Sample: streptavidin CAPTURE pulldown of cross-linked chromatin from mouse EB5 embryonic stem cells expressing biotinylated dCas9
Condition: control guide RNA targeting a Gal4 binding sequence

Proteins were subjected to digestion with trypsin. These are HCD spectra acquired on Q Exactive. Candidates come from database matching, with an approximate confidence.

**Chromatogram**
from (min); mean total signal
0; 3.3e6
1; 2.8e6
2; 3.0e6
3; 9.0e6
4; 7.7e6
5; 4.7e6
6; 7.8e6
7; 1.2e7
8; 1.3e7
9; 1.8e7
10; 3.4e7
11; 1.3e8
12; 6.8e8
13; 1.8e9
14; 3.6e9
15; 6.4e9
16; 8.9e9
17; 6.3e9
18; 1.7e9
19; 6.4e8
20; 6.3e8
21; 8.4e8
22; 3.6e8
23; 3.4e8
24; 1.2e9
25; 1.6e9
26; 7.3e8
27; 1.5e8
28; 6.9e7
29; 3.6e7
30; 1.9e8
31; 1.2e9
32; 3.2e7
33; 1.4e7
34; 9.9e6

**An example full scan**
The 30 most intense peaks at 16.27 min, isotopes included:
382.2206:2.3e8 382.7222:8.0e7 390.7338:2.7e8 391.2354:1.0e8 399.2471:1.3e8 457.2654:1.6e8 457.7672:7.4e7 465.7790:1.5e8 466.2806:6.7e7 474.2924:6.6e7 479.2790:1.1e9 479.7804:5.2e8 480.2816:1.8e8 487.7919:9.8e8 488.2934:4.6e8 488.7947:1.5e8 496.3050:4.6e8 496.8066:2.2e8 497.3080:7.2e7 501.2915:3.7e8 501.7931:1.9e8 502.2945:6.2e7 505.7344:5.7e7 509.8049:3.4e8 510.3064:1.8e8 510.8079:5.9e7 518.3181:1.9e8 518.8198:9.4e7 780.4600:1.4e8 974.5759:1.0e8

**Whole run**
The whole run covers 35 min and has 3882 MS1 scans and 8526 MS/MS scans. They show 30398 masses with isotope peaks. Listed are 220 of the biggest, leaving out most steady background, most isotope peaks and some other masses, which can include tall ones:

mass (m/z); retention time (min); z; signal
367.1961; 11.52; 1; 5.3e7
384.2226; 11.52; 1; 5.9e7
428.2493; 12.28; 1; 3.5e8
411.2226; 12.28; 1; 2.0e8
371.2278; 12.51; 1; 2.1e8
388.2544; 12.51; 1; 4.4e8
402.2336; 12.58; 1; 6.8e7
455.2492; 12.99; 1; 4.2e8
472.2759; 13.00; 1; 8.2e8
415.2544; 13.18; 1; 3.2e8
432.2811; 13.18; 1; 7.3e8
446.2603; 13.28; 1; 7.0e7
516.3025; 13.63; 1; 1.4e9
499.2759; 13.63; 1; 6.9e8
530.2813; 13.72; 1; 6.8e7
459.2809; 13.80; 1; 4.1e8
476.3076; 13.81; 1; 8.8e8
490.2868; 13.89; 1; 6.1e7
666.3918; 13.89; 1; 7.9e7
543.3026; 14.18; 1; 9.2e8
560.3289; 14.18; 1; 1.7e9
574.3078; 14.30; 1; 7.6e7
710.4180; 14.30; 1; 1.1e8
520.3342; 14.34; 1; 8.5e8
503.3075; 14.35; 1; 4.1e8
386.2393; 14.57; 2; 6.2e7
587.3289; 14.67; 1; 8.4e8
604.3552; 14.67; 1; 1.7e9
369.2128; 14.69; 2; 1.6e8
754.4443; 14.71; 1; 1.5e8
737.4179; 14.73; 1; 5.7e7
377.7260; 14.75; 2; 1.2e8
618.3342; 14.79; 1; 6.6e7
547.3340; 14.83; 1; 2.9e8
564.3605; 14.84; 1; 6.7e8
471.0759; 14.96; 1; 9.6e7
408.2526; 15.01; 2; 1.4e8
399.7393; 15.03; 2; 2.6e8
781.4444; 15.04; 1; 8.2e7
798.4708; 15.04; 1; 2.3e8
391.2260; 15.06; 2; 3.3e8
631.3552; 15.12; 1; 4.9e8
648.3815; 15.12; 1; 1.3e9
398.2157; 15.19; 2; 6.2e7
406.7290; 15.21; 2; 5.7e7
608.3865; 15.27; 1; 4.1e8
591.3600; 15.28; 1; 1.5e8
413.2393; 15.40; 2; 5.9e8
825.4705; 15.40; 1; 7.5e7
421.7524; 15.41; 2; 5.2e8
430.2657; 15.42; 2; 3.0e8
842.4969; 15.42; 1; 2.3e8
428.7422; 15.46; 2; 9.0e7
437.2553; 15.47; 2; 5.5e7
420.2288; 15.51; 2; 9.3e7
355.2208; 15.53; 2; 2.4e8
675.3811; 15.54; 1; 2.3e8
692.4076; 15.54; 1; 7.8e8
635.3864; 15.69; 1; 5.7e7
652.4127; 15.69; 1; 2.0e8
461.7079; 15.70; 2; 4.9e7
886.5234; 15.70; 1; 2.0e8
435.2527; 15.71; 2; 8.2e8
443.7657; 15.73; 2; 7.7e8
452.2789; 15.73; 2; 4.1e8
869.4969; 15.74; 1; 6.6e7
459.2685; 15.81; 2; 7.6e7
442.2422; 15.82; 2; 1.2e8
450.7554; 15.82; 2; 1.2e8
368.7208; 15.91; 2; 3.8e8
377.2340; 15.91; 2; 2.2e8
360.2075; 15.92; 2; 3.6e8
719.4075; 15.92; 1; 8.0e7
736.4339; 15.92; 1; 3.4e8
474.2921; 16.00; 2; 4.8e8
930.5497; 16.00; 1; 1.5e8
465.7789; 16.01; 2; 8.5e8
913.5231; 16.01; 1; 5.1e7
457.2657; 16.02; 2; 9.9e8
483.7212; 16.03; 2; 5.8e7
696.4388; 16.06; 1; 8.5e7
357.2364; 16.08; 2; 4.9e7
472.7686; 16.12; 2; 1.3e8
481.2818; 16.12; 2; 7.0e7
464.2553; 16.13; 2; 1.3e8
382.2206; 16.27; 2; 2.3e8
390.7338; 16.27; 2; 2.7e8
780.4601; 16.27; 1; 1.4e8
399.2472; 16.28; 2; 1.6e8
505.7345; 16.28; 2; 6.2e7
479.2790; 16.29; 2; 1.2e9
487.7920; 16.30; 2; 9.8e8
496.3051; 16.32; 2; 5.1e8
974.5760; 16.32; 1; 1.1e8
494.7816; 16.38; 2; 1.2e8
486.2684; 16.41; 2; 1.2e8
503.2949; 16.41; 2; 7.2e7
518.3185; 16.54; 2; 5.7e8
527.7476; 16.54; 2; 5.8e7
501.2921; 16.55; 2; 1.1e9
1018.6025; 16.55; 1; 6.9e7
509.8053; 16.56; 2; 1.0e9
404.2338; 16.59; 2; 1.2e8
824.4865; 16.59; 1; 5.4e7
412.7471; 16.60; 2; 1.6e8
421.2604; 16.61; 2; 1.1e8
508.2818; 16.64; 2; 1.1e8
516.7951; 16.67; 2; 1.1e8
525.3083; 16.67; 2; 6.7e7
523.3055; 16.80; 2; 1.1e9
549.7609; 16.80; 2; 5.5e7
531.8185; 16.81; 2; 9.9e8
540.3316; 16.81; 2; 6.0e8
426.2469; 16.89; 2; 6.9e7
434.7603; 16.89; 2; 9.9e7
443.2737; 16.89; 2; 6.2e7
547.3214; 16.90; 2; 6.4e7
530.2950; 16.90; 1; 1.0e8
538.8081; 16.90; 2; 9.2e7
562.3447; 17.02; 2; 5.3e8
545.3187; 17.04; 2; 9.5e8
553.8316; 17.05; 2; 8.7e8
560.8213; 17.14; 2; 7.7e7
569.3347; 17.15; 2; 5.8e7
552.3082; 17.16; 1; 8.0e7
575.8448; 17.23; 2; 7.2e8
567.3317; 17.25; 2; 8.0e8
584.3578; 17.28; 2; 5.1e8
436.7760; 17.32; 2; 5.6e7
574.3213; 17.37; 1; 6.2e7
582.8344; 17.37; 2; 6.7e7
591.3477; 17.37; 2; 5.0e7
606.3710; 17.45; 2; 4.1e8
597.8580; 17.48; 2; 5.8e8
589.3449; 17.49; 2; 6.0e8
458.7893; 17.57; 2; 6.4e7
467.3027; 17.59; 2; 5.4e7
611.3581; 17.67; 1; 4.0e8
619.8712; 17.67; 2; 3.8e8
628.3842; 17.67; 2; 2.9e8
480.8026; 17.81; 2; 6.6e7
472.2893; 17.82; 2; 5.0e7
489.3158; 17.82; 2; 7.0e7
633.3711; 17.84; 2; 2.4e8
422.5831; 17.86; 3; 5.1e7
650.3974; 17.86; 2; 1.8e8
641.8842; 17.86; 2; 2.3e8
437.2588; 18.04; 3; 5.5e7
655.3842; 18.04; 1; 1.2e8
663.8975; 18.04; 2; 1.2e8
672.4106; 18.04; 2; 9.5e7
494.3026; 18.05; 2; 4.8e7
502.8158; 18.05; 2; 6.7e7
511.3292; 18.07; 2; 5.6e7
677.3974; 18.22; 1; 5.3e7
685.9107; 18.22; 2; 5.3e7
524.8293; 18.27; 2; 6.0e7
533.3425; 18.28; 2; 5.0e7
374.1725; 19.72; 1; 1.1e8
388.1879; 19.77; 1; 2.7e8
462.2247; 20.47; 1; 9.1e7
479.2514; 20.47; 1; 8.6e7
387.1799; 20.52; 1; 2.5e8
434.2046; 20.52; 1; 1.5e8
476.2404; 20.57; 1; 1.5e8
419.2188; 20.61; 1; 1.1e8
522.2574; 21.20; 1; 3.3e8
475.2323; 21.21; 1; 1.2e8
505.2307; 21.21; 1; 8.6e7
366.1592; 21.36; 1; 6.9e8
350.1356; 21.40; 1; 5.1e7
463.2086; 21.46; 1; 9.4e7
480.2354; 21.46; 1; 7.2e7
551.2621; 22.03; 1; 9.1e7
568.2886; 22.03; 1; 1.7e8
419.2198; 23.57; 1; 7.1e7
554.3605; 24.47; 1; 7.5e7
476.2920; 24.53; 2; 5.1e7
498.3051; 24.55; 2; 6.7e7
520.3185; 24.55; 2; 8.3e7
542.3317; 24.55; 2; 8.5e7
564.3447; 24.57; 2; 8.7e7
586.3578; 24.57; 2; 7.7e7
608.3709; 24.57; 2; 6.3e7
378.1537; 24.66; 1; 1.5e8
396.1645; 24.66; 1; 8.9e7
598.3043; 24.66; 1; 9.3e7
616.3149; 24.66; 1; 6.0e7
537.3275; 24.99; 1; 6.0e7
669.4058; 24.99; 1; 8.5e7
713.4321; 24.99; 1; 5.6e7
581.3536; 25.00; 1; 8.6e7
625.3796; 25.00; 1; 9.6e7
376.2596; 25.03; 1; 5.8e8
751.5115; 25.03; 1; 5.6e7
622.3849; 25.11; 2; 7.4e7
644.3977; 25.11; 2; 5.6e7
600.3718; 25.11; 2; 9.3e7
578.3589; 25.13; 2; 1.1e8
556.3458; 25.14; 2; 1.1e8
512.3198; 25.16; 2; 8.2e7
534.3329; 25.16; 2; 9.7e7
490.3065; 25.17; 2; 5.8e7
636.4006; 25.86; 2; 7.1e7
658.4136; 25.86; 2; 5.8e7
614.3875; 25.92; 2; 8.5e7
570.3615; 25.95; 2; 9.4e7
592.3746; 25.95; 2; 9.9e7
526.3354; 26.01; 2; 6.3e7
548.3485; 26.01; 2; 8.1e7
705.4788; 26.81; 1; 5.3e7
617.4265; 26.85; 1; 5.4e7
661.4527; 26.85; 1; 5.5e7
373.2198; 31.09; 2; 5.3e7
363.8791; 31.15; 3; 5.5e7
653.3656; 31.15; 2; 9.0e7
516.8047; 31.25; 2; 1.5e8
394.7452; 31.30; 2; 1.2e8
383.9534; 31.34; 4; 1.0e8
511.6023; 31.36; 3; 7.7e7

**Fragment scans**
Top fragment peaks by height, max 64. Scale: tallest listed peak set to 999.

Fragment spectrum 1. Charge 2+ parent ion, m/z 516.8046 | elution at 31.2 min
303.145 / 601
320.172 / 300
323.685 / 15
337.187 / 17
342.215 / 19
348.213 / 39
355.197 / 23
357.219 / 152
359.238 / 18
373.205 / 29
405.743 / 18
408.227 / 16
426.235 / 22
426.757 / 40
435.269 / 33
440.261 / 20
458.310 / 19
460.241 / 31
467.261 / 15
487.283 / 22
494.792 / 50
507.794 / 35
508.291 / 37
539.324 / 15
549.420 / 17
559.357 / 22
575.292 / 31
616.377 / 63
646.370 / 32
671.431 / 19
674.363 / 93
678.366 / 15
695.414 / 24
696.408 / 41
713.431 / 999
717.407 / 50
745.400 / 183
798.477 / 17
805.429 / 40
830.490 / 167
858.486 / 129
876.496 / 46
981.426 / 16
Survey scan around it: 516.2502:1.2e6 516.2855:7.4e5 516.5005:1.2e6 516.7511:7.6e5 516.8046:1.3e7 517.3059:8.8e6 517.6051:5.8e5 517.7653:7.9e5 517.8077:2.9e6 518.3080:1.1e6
Leading candidate: YRPGTVALR
How sure: 0.99
From: Histone H3.2 (H3c2, P84228) (or a close relative)
Peak labels: {"y7": 713.431, "b2-NH3": 303.145, "b2": 320.172, "b7": 745.400, "a8": 830.490, "y7++": 357.219, "b8": 858.486, "b6": 674.363, "y6": 616.377, "a7": 717.407, "y7-NH3": 696.408, "y8-NH3++": 426.757, "y7-H2O++": 348.213, "parent-NH3++": 508.291, "parent-H2O++": 507.794, "y8++": 435.269, "a6": 646.370, "b5": 575.292, "b7++": 373.205, "y7-H2O": 695.414, "internal PGTV": 355.197, "y5": 559.357, "internal PGTVA": 426.235, "y3-NH3": 342.215, "y4": 458.310, "y3": 359.238}

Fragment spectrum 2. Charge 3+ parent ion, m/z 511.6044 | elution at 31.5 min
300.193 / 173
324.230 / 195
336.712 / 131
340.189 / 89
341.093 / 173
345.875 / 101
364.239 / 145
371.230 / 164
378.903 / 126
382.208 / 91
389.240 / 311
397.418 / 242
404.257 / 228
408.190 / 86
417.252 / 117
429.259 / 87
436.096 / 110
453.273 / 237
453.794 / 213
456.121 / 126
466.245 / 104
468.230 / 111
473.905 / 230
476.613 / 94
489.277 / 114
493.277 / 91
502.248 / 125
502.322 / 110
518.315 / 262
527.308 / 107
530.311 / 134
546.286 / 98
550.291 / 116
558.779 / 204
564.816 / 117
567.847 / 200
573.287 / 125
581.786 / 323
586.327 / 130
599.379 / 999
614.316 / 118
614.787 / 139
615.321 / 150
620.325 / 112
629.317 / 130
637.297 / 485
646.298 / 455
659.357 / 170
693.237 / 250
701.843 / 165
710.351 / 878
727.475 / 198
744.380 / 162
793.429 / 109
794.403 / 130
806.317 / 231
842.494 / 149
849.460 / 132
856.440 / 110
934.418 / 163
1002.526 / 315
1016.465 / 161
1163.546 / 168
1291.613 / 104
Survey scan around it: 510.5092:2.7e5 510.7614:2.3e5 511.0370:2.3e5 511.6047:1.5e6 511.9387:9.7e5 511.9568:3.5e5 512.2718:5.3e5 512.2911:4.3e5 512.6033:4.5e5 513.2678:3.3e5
Leading candidate: LKEC(+57.02)C(+57.02)DKPLLEK
How sure: 0.99
From: Albumin (ALB, P02769, Bos taurus), a common contaminant
Peak labels: {"y5": 599.379, "y11++": 710.351, "y10-H2O++": 637.297, "y10++": 646.298, "y9++": 581.786, "y8": 1002.526, "y3": 389.240, "internal PLLE": 453.273, "b6": 806.317, "y11+++": 473.905, "y6": 727.475, "internal PLL": 324.230, "y5++": 300.193, "y11-NH3++": 701.843, "b3": 371.230, "b7": 934.418, "y7": 842.494, "y6++": 364.239, "b10++": 629.317, "b10-H2O++": 620.325, "internal C(+57.02)C(+57.02)D": 436.096, "y4": 502.322, "y10": 1291.613}

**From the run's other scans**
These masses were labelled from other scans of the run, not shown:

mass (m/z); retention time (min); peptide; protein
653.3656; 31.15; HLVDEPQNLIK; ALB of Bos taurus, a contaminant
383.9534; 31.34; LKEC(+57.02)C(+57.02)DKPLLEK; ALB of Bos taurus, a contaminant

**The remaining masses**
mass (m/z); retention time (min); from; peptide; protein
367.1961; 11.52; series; probably an ethoxylated polymer, one of a series 44.026 Da apart in neutral mass; -
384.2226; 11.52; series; probably an ethoxylated polymer, one of a series 44.026 Da apart in neutral mass; -
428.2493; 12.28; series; probably an ethoxylated polymer, one of a series 44.026 Da apart in neutral mass; -
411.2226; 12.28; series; probably an ethoxylated polymer, one of a series 44.026 Da apart in neutral mass; -
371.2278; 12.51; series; probably an ethoxylated polymer, one of a series 44.026 Da apart in neutral mass; -
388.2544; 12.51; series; probably an ethoxylated polymer, one of a series 44.026 Da apart in neutral mass; -
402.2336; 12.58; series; probably an ethoxylated polymer, one of a series 44.026 Da apart in neutral mass; -
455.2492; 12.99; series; probably an ethoxylated polymer, one of a series 44.026 Da apart in neutral mass; -
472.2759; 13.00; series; probably an ethoxylated polymer, one of a series 44.026 Da apart in neutral mass; -
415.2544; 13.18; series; probably an ethoxylated polymer, one of a series 44.026 Da apart in neutral mass; -
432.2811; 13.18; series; probably an ethoxylated polymer, one of a series 44.026 Da apart in neutral mass; -
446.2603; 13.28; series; probably an ethoxylated polymer, one of a series 44.026 Da apart in neutral mass; -
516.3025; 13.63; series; probably an ethoxylated polymer, one of a series 44.026 Da apart in neutral mass; -
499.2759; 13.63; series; probably an ethoxylated polymer, one of a series 44.026 Da apart in neutral mass; -
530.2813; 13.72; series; probably an ethoxylated polymer, one of a series 44.026 Da apart in neutral mass; -
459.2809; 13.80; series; probably an ethoxylated polymer, one of a series 44.026 Da apart in neutral mass; -
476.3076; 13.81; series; probably an ethoxylated polymer, one of a series 44.026 Da apart in neutral mass; -
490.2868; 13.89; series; probably an ethoxylated polymer, one of a series 44.026 Da apart in neutral mass; -
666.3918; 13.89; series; probably an ethoxylated polymer, one of a series 44.026 Da apart in neutral mass; -
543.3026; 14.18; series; probably an ethoxylated polymer, one of a series 44.026 Da apart in neutral mass; -
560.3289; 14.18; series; probably an ethoxylated polymer, one of a series 44.026 Da apart in neutral mass; -
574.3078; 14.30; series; probably an ethoxylated polymer, one of a series 44.026 Da apart in neutral mass; -
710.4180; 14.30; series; probably an ethoxylated polymer, one of a series 44.026 Da apart in neutral mass; -
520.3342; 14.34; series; probably an ethoxylated polymer, one of a series 44.026 Da apart in neutral mass; -
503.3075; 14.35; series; probably an ethoxylated polymer, one of a series 44.026 Da apart in neutral mass; -
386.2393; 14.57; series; probably an ethoxylated polymer, one of a series 44.026 Da apart in neutral mass; -
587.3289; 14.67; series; probably an ethoxylated polymer, one of a series 44.026 Da apart in neutral mass; -
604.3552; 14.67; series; probably an ethoxylated polymer, one of a series 44.026 Da apart in neutral mass; -
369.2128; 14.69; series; probably an ethoxylated polymer, one of a series 44.026 Da apart in neutral mass; -
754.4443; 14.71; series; probably an ethoxylated polymer, one of a series 44.026 Da apart in neutral mass; -
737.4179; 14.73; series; probably an ethoxylated polymer, one of a series 44.026 Da apart in neutral mass; -
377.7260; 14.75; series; probably an ethoxylated polymer, one of a series 44.026 Da apart in neutral mass; -
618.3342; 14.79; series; probably an ethoxylated polymer, one of a series 44.026 Da apart in neutral mass; -
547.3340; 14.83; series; probably an ethoxylated polymer, one of a series 44.026 Da apart in neutral mass; -
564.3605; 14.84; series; probably an ethoxylated polymer, one of a series 44.026 Da apart in neutral mass; -
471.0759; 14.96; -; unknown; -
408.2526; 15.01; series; probably an ethoxylated polymer, one of a series 44.026 Da apart in neutral mass; -
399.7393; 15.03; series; probably an ethoxylated polymer, one of a series 44.026 Da apart in neutral mass; -
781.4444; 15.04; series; probably an ethoxylated polymer, one of a series 44.026 Da apart in neutral mass; -
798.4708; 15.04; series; probably an ethoxylated polymer, one of a series 44.026 Da apart in neutral mass; -
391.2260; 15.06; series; probably an ethoxylated polymer, one of a series 44.026 Da apart in neutral mass; -
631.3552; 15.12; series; probably an ethoxylated polymer, one of a series 44.026 Da apart in neutral mass; -
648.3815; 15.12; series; probably an ethoxylated polymer, one of a series 44.026 Da apart in neutral mass; -
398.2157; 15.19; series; probably an ethoxylated polymer, one of a series 44.026 Da apart in neutral mass; -
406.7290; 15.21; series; probably an ethoxylated polymer, one of a series 44.026 Da apart in neutral mass; -
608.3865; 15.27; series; probably an ethoxylated polymer, one of a series 44.026 Da apart in neutral mass; -
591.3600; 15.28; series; probably an ethoxylated polymer, one of a series 44.026 Da apart in neutral mass; -
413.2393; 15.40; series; probably an ethoxylated polymer, one of a series 44.026 Da apart in neutral mass; -
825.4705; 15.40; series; probably an ethoxylated polymer, one of a series 44.026 Da apart in neutral mass; -
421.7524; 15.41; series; probably an ethoxylated polymer, one of a series 44.026 Da apart in neutral mass; -
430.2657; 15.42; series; probably an ethoxylated polymer, one of a series 44.026 Da apart in neutral mass; -
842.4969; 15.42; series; probably an ethoxylated polymer, one of a series 44.026 Da apart in neutral mass; -
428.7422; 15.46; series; probably an ethoxylated polymer, one of a series 44.026 Da apart in neutral mass; -
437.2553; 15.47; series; probably an ethoxylated polymer, one of a series 44.026 Da apart in neutral mass; -
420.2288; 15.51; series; probably an ethoxylated polymer, one of a series 44.026 Da apart in neutral mass; -
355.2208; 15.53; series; probably an ethoxylated polymer, one of a series 44.026 Da apart in neutral mass; -
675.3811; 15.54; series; probably an ethoxylated polymer, one of a series 44.026 Da apart in neutral mass; -
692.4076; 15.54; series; probably an ethoxylated polymer, one of a series 44.026 Da apart in neutral mass; -
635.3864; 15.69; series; probably an ethoxylated polymer, one of a series 44.026 Da apart in neutral mass; -
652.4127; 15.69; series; probably an ethoxylated polymer, one of a series 44.026 Da apart in neutral mass; -
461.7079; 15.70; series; probably an ethoxylated polymer, one of a series 44.026 Da apart in neutral mass; -
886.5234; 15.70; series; probably an ethoxylated polymer, one of a series 44.026 Da apart in neutral mass; -
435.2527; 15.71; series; probably an ethoxylated polymer, one of a series 44.026 Da apart in neutral mass; -
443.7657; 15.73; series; probably an ethoxylated polymer, one of a series 44.026 Da apart in neutral mass; -
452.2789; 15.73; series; probably an ethoxylated polymer, one of a series 44.026 Da apart in neutral mass; -
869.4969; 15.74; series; probably an ethoxylated polymer, one of a series 44.026 Da apart in neutral mass; -
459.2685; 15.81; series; probably an ethoxylated polymer, one of a series 44.026 Da apart in neutral mass; -
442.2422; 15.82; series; probably an ethoxylated polymer, one of a series 44.026 Da apart in neutral mass; -
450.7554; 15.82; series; probably an ethoxylated polymer, one of a series 44.026 Da apart in neutral mass; -
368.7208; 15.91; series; probably an ethoxylated polymer, one of a series 44.026 Da apart in neutral mass; -
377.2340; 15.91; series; probably an ethoxylated polymer, one of a series 44.026 Da apart in neutral mass; -
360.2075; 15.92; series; probably an ethoxylated polymer, one of a series 44.026 Da apart in neutral mass; -
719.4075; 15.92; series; probably an ethoxylated polymer, one of a series 44.026 Da apart in neutral mass; -
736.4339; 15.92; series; probably an ethoxylated polymer, one of a series 44.026 Da apart in neutral mass; -
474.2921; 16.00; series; probably an ethoxylated polymer, one of a series 44.026 Da apart in neutral mass; -
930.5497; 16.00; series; probably an ethoxylated polymer, one of a series 44.026 Da apart in neutral mass; -
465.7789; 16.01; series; probably an ethoxylated polymer, one of a series 44.026 Da apart in neutral mass; -
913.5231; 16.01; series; probably an ethoxylated polymer, one of a series 44.026 Da apart in neutral mass; -
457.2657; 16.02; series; probably an ethoxylated polymer, one of a series 44.026 Da apart in neutral mass; -
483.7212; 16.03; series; probably an ethoxylated polymer, one of a series 44.026 Da apart in neutral mass; -
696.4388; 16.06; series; probably an ethoxylated polymer, one of a series 44.026 Da apart in neutral mass; -
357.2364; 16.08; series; probably an ethoxylated polymer, one of a series 44.026 Da apart in neutral mass; -
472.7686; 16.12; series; probably an ethoxylated polymer, one of a series 44.026 Da apart in neutral mass; -
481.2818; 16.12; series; probably an ethoxylated polymer, one of a series 44.026 Da apart in neutral mass; -
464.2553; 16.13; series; probably an ethoxylated polymer, one of a series 44.026 Da apart in neutral mass; -
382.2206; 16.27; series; probably an ethoxylated polymer, one of a series 44.026 Da apart in neutral mass; -
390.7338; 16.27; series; probably an ethoxylated polymer, one of a series 44.026 Da apart in neutral mass; -
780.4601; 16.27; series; probably an ethoxylated polymer, one of a series 44.026 Da apart in neutral mass; -
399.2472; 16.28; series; probably an ethoxylated polymer, one of a series 44.026 Da apart in neutral mass; -
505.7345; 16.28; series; probably an ethoxylated polymer, one of a series 44.026 Da apart in neutral mass; -
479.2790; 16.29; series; probably an ethoxylated polymer, one of a series 44.026 Da apart in neutral mass; -
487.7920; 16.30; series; probably an ethoxylated polymer, one of a series 44.026 Da apart in neutral mass; -
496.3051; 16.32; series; probably an ethoxylated polymer, one of a series 44.026 Da apart in neutral mass; -
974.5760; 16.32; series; probably an ethoxylated polymer, one of a series 44.026 Da apart in neutral mass; -
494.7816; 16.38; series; probably an ethoxylated polymer, one of a series 44.026 Da apart in neutral mass; -
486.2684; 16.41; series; probably an ethoxylated polymer, one of a series 44.026 Da apart in neutral mass; -
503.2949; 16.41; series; probably an ethoxylated polymer, one of a series 44.026 Da apart in neutral mass; -
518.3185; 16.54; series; probably an ethoxylated polymer, one of a series 44.026 Da apart in neutral mass; -
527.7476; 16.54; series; probably an ethoxylated polymer, one of a series 44.026 Da apart in neutral mass; -
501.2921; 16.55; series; probably an ethoxylated polymer, one of a series 44.026 Da apart in neutral mass; -
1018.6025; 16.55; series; probably an ethoxylated polymer, one of a series 44.026 Da apart in neutral mass; -
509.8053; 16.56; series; probably an ethoxylated polymer, one of a series 44.026 Da apart in neutral mass; -
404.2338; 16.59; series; probably an ethoxylated polymer, one of a series 44.026 Da apart in neutral mass; -
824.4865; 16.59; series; probably an ethoxylated polymer, one of a series 44.026 Da apart in neutral mass; -
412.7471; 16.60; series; probably an ethoxylated polymer, one of a series 44.026 Da apart in neutral mass; -
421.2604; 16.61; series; probably an ethoxylated polymer, one of a series 44.026 Da apart in neutral mass; -
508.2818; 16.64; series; probably an ethoxylated polymer, one of a series 44.026 Da apart in neutral mass; -
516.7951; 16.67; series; probably an ethoxylated polymer, one of a series 44.026 Da apart in neutral mass; -
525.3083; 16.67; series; probably an ethoxylated polymer, one of a series 44.026 Da apart in neutral mass; -
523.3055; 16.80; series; probably an ethoxylated polymer, one of a series 44.026 Da apart in neutral mass; -
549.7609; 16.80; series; probably an ethoxylated polymer, one of a series 44.026 Da apart in neutral mass; -
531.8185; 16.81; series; probably an ethoxylated polymer, one of a series 44.026 Da apart in neutral mass; -
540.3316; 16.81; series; probably an ethoxylated polymer, one of a series 44.026 Da apart in neutral mass; -
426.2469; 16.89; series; probably an ethoxylated polymer, one of a series 44.026 Da apart in neutral mass; -
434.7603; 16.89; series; probably an ethoxylated polymer, one of a series 44.026 Da apart in neutral mass; -
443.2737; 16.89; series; probably an ethoxylated polymer, one of a series 44.026 Da apart in neutral mass; -
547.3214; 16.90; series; probably an ethoxylated polymer, one of a series 44.026 Da apart in neutral mass; -
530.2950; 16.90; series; probably an ethoxylated polymer, one of a series 44.026 Da apart in neutral mass; -
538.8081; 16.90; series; probably an ethoxylated polymer, one of a series 44.026 Da apart in neutral mass; -
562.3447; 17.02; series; probably an ethoxylated polymer, one of a series 44.026 Da apart in neutral mass; -
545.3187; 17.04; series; probably an ethoxylated polymer, one of a series 44.026 Da apart in neutral mass; -
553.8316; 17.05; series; probably an ethoxylated polymer, one of a series 44.026 Da apart in neutral mass; -
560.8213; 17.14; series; probably an ethoxylated polymer, one of a series 44.026 Da apart in neutral mass; -
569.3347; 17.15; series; probably an ethoxylated polymer, one of a series 44.026 Da apart in neutral mass; -
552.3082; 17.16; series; probably an ethoxylated polymer, one of a series 44.026 Da apart in neutral mass; -
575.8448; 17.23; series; probably an ethoxylated polymer, one of a series 44.026 Da apart in neutral mass; -
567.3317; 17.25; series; probably an ethoxylated polymer, one of a series 44.026 Da apart in neutral mass; -
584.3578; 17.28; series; probably an ethoxylated polymer, one of a series 44.026 Da apart in neutral mass; -
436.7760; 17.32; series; probably an ethoxylated polymer, one of a series 44.026 Da apart in neutral mass; -
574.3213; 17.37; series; probably an ethoxylated polymer, one of a series 44.026 Da apart in neutral mass; -
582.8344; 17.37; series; probably an ethoxylated polymer, one of a series 44.026 Da apart in neutral mass; -
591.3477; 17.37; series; probably an ethoxylated polymer, one of a series 44.026 Da apart in neutral mass; -
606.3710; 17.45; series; probably an ethoxylated polymer, one of a series 44.026 Da apart in neutral mass; -
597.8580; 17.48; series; probably an ethoxylated polymer, one of a series 44.026 Da apart in neutral mass; -
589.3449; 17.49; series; probably an ethoxylated polymer, one of a series 44.026 Da apart in neutral mass; -
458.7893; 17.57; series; probably an ethoxylated polymer, one of a series 44.026 Da apart in neutral mass; -
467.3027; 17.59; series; probably an ethoxylated polymer, one of a series 44.026 Da apart in neutral mass; -
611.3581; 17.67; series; probably an ethoxylated polymer, one of a series 44.026 Da apart in neutral mass; -
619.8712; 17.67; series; probably an ethoxylated polymer, one of a series 44.026 Da apart in neutral mass; -
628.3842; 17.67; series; probably an ethoxylated polymer, one of a series 44.026 Da apart in neutral mass; -
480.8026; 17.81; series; probably an ethoxylated polymer, one of a series 44.026 Da apart in neutral mass; -
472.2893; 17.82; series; probably an ethoxylated polymer, one of a series 44.026 Da apart in neutral mass; -
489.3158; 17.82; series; probably an ethoxylated polymer, one of a series 44.026 Da apart in neutral mass; -
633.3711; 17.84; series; probably an ethoxylated polymer, one of a series 44.026 Da apart in neutral mass; -
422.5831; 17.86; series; probably an ethoxylated polymer, one of a series 44.026 Da apart in neutral mass; -
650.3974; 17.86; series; probably an ethoxylated polymer, one of a series 44.026 Da apart in neutral mass; -
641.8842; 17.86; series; probably an ethoxylated polymer, one of a series 44.026 Da apart in neutral mass; -
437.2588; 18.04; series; probably an ethoxylated polymer, one of a series 44.026 Da apart in neutral mass; -
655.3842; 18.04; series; probably an ethoxylated polymer, one of a series 44.026 Da apart in neutral mass; -
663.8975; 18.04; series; probably an ethoxylated polymer, one of a series 44.026 Da apart in neutral mass; -
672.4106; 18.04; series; probably an ethoxylated polymer, one of a series 44.026 Da apart in neutral mass; -
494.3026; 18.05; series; probably an ethoxylated polymer, one of a series 44.026 Da apart in neutral mass; -
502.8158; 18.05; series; probably an ethoxylated polymer, one of a series 44.026 Da apart in neutral mass; -
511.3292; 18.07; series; probably an ethoxylated polymer, one of a series 44.026 Da apart in neutral mass; -
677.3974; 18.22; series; probably an ethoxylated polymer, one of a series 44.026 Da apart in neutral mass; -
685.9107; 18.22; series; probably an ethoxylated polymer, one of a series 44.026 Da apart in neutral mass; -
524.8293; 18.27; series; probably an ethoxylated polymer, one of a series 44.026 Da apart in neutral mass; -
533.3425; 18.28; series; probably an ethoxylated polymer, one of a series 44.026 Da apart in neutral mass; -
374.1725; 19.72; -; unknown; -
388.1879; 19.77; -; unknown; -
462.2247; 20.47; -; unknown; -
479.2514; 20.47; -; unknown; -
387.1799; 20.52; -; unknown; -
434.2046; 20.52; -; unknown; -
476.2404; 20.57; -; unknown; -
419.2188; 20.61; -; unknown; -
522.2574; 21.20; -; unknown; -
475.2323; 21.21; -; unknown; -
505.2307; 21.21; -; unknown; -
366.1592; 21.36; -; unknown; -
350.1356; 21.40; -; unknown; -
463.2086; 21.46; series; probably an ethoxylated polymer, one of a series 44.026 Da apart in neutral mass; -
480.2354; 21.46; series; probably an ethoxylated polymer, one of a series 44.026 Da apart in neutral mass; -
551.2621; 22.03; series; probably an ethoxylated polymer, one of a series 44.026 Da apart in neutral mass; -
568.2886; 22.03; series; probably an ethoxylated polymer, one of a series 44.026 Da apart in neutral mass; -
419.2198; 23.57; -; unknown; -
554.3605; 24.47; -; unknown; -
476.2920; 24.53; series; probably an ethoxylated polymer, one of a series 44.026 Da apart in neutral mass; -
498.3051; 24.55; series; probably an ethoxylated polymer, one of a series 44.026 Da apart in neutral mass; -
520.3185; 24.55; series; probably an ethoxylated polymer, one of a series 44.026 Da apart in neutral mass; -
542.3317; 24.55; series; probably an ethoxylated polymer, one of a series 44.026 Da apart in neutral mass; -
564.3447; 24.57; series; probably an ethoxylated polymer, one of a series 44.026 Da apart in neutral mass; -
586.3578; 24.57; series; probably an ethoxylated polymer, one of a series 44.026 Da apart in neutral mass; -
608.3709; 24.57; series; probably an ethoxylated polymer, one of a series 44.026 Da apart in neutral mass; -
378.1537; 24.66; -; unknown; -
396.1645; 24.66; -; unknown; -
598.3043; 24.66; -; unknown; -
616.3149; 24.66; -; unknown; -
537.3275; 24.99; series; probably an ethoxylated polymer, one of a series 44.026 Da apart in neutral mass; -
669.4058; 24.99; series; probably an ethoxylated polymer, one of a series 44.026 Da apart in neutral mass; -
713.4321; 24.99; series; probably an ethoxylated polymer, one of a series 44.026 Da apart in neutral mass; -
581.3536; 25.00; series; probably an ethoxylated polymer, one of a series 44.026 Da apart in neutral mass; -
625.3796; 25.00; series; probably an ethoxylated polymer, one of a series 44.026 Da apart in neutral mass; -
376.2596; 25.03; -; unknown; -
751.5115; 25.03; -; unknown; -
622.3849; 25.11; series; probably an ethoxylated polymer, one of a series 44.026 Da apart in neutral mass; -
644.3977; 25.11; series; probably an ethoxylated polymer, one of a series 44.026 Da apart in neutral mass; -
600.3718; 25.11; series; probably an ethoxylated polymer, one of a series 44.026 Da apart in neutral mass; -
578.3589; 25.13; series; probably an ethoxylated polymer, one of a series 44.026 Da apart in neutral mass; -
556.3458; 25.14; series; probably an ethoxylated polymer, one of a series 44.026 Da apart in neutral mass; -
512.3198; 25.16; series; probably an ethoxylated polymer, one of a series 44.026 Da apart in neutral mass; -
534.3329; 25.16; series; probably an ethoxylated polymer, one of a series 44.026 Da apart in neutral mass; -
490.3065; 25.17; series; probably an ethoxylated polymer, one of a series 44.026 Da apart in neutral mass; -
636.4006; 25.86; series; probably an ethoxylated polymer, one of a series 44.026 Da apart in neutral mass; -
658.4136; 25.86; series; probably an ethoxylated polymer, one of a series 44.026 Da apart in neutral mass; -
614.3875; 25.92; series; probably an ethoxylated polymer, one of a series 44.026 Da apart in neutral mass; -
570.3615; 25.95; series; probably an ethoxylated polymer, one of a series 44.026 Da apart in neutral mass; -
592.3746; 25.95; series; probably an ethoxylated polymer, one of a series 44.026 Da apart in neutral mass; -
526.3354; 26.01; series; probably an ethoxylated polymer, one of a series 44.026 Da apart in neutral mass; -
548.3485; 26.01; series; probably an ethoxylated polymer, one of a series 44.026 Da apart in neutral mass; -
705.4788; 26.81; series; probably an ethoxylated polymer, one of a series 44.026 Da apart in neutral mass; -
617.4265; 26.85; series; probably an ethoxylated polymer, one of a series 44.026 Da apart in neutral mass; -
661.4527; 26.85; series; probably an ethoxylated polymer, one of a series 44.026 Da apart in neutral mass; -
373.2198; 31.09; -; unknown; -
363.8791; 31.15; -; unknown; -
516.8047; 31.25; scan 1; YRPGTVALR; H3c2 (or a close relative)
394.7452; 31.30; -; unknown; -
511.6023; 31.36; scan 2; LKEC(+57.02)C(+57.02)DKPLLEK; ALB of Bos taurus, a contaminant

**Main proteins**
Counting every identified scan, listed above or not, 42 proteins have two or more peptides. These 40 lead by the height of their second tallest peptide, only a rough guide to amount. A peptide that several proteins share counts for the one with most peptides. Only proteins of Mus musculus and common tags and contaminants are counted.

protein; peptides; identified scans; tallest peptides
Albumin (ALB, P02769, Bos taurus), a common contaminant; 24; 53; 1.0e8 9.0e7 7.0e7
Histone H2B type 1-C/E/G (H2bc4, Q6ZWY9) (or a close relative); 7; 13; 2.7e7 2.5e7 1.2e7
Histone H2A type 1-B (H2ac4, C0HKE1) (or a close relative); 7; 18; 1.9e8 1.9e7 1.3e7
Elongation factor 1-alpha 1 (Eef1a1, P10126); 8; 13; 2.3e7 1.9e7 6.2e6
Histone H3.2 (H3c2, P84228) (or a close relative); 5; 7; 1.5e8 1.5e7 3.3e6
Histone H4 (H4c1, P62806); 10; 14; 2.0e7 1.2e7 1.2e7
Heat shock protein HSP 90-beta (Hsp90ab1, P11499); 5; 7; 7.0e6 6.9e6 4.5e6
Histone H1.2 (H1-2, P15864); 4; 10; 8.4e6 6.5e6 6.3e6
Pyruvate carboxylase, mitochondrial (Pc, Q05920); 2; 2; 8.3e6 5.8e6
Heterogeneous nuclear ribonucleoprotein K (Hnrnpk, P61979); 3; 3; 1.6e7 5.2e6 1.3e5
Nucleolin (Ncl, P09405); 6; 8; 9.4e6 5.0e6 2.1e6
Trypsin (P00761, Sus scrofa), a common contaminant; 2; 5; 2.4e7 4.2e6
Acetyl-CoA carboxylase 1 (Acaca, Q5SWU9); 6; 11; 5.4e6 4.1e6 2.7e6
Histone H1.5 (H1-5, P43276); 3; 6; 7.9e6 4.1e6 4.9e5
Streptavidin (P22629, Streptomyces avidinii), a common contaminant; 2; 5; 5.8e6 3.0e6
Heterogeneous nuclear ribonucleoproteins A2/B1 (Hnrnpa2b1, O88569); 3; 3; 6.0e6 2.7e6 2.4e5
Histone H1.4 (H1-4, P43274); 2; 3; 5.8e6 2.5e6
Elongation factor 2 (Eef2, P58252); 2; 3; 4.1e6 2.4e6
Large ribosomal subunit protein uL30 (Rpl7, P14148); 2; 2; 1.4e7 2.4e6
Vimentin (Vim, P20152); 9; 16; 5.9e6 1.9e6 1.3e6
Actin, cytoplasmic 2 (Actg1, P63260) (or a close relative); 5; 8; 2.2e7 1.9e6 1.2e6
Peptidyl-prolyl cis-trans isomerase A (Ppia, P17742); 2; 5; 3.1e6 1.9e6
Hemoglobin fetal subunit beta (P02081, Bos taurus), a common contaminant; 2; 3; 5.3e6 1.8e6
Heat shock protein HSP 90-alpha (Hsp90aa1, P07901); 6; 10; 2.8e6 1.7e6 1.6e6
Heat shock cognate 71 kDa protein (Hspa8, P63017); 6; 7; 8.2e6 1.6e6 1.3e6
Heterogeneous nuclear ribonucleoprotein M (Hnrnpm, Q9D0E1); 3; 5; 3.6e6 1.5e6 3.4e5
Heterogeneous nuclear ribonucleoprotein U (Hnrnpu, Q8VEK3); 2; 2; 3.1e6 1.2e6
Glyceraldehyde-3-phosphate dehydrogenase (Gapdh, P16858); 2; 2; 2.0e6 7.4e5
Elongation factor 1-gamma (Eef1g, Q9D8N0); 2; 2; 7.0e5 7.0e5
Ubiquitin-ribosomal protein eS31 fusion protein (Rps27a, P62983) (or a close relative); 2; 3; 1.7e7 6.8e5
High mobility group protein HMG-I/HMG-Y (Hmga1, P17095); 2; 2; 2.3e6 6.2e5
Serine/arginine-rich splicing factor 3 (Srsf3, P84104); 2; 2; 2.2e6 6.2e5
Phosphoglycerate kinase 1 (Pgk1, P09411); 3; 3; 2.2e6 6.0e5 4.9e5
Heterogeneous nuclear ribonucleoprotein F (Hnrnpf, Q9Z2X1) (or a close relative); 2; 3; 7.6e6 5.9e5
Tubulin alpha-1A chain (Tuba1a, P68369) (or a close relative); 2; 2; 7.4e5 4.0e5
rRNA 2'-O-methyltransferase fibrillarin (Fbl, P35550); 3; 3; 3.1e6 3.6e5 2.2e5
Small ribosomal subunit protein uS3 (Rps3, P62908); 2; 2; 3.8e6 3.2e5
60 kDa heat shock protein, mitochondrial (Hspd1, P63038); 2; 2; 3.0e5 2.9e5
Peroxiredoxin-1 (Prdx1, P35700); 2; 2; 2.1e6 2.4e5
Clathrin heavy chain 1 (Cltc, Q68FD5); 2; 2; 2.7e6 2.3e5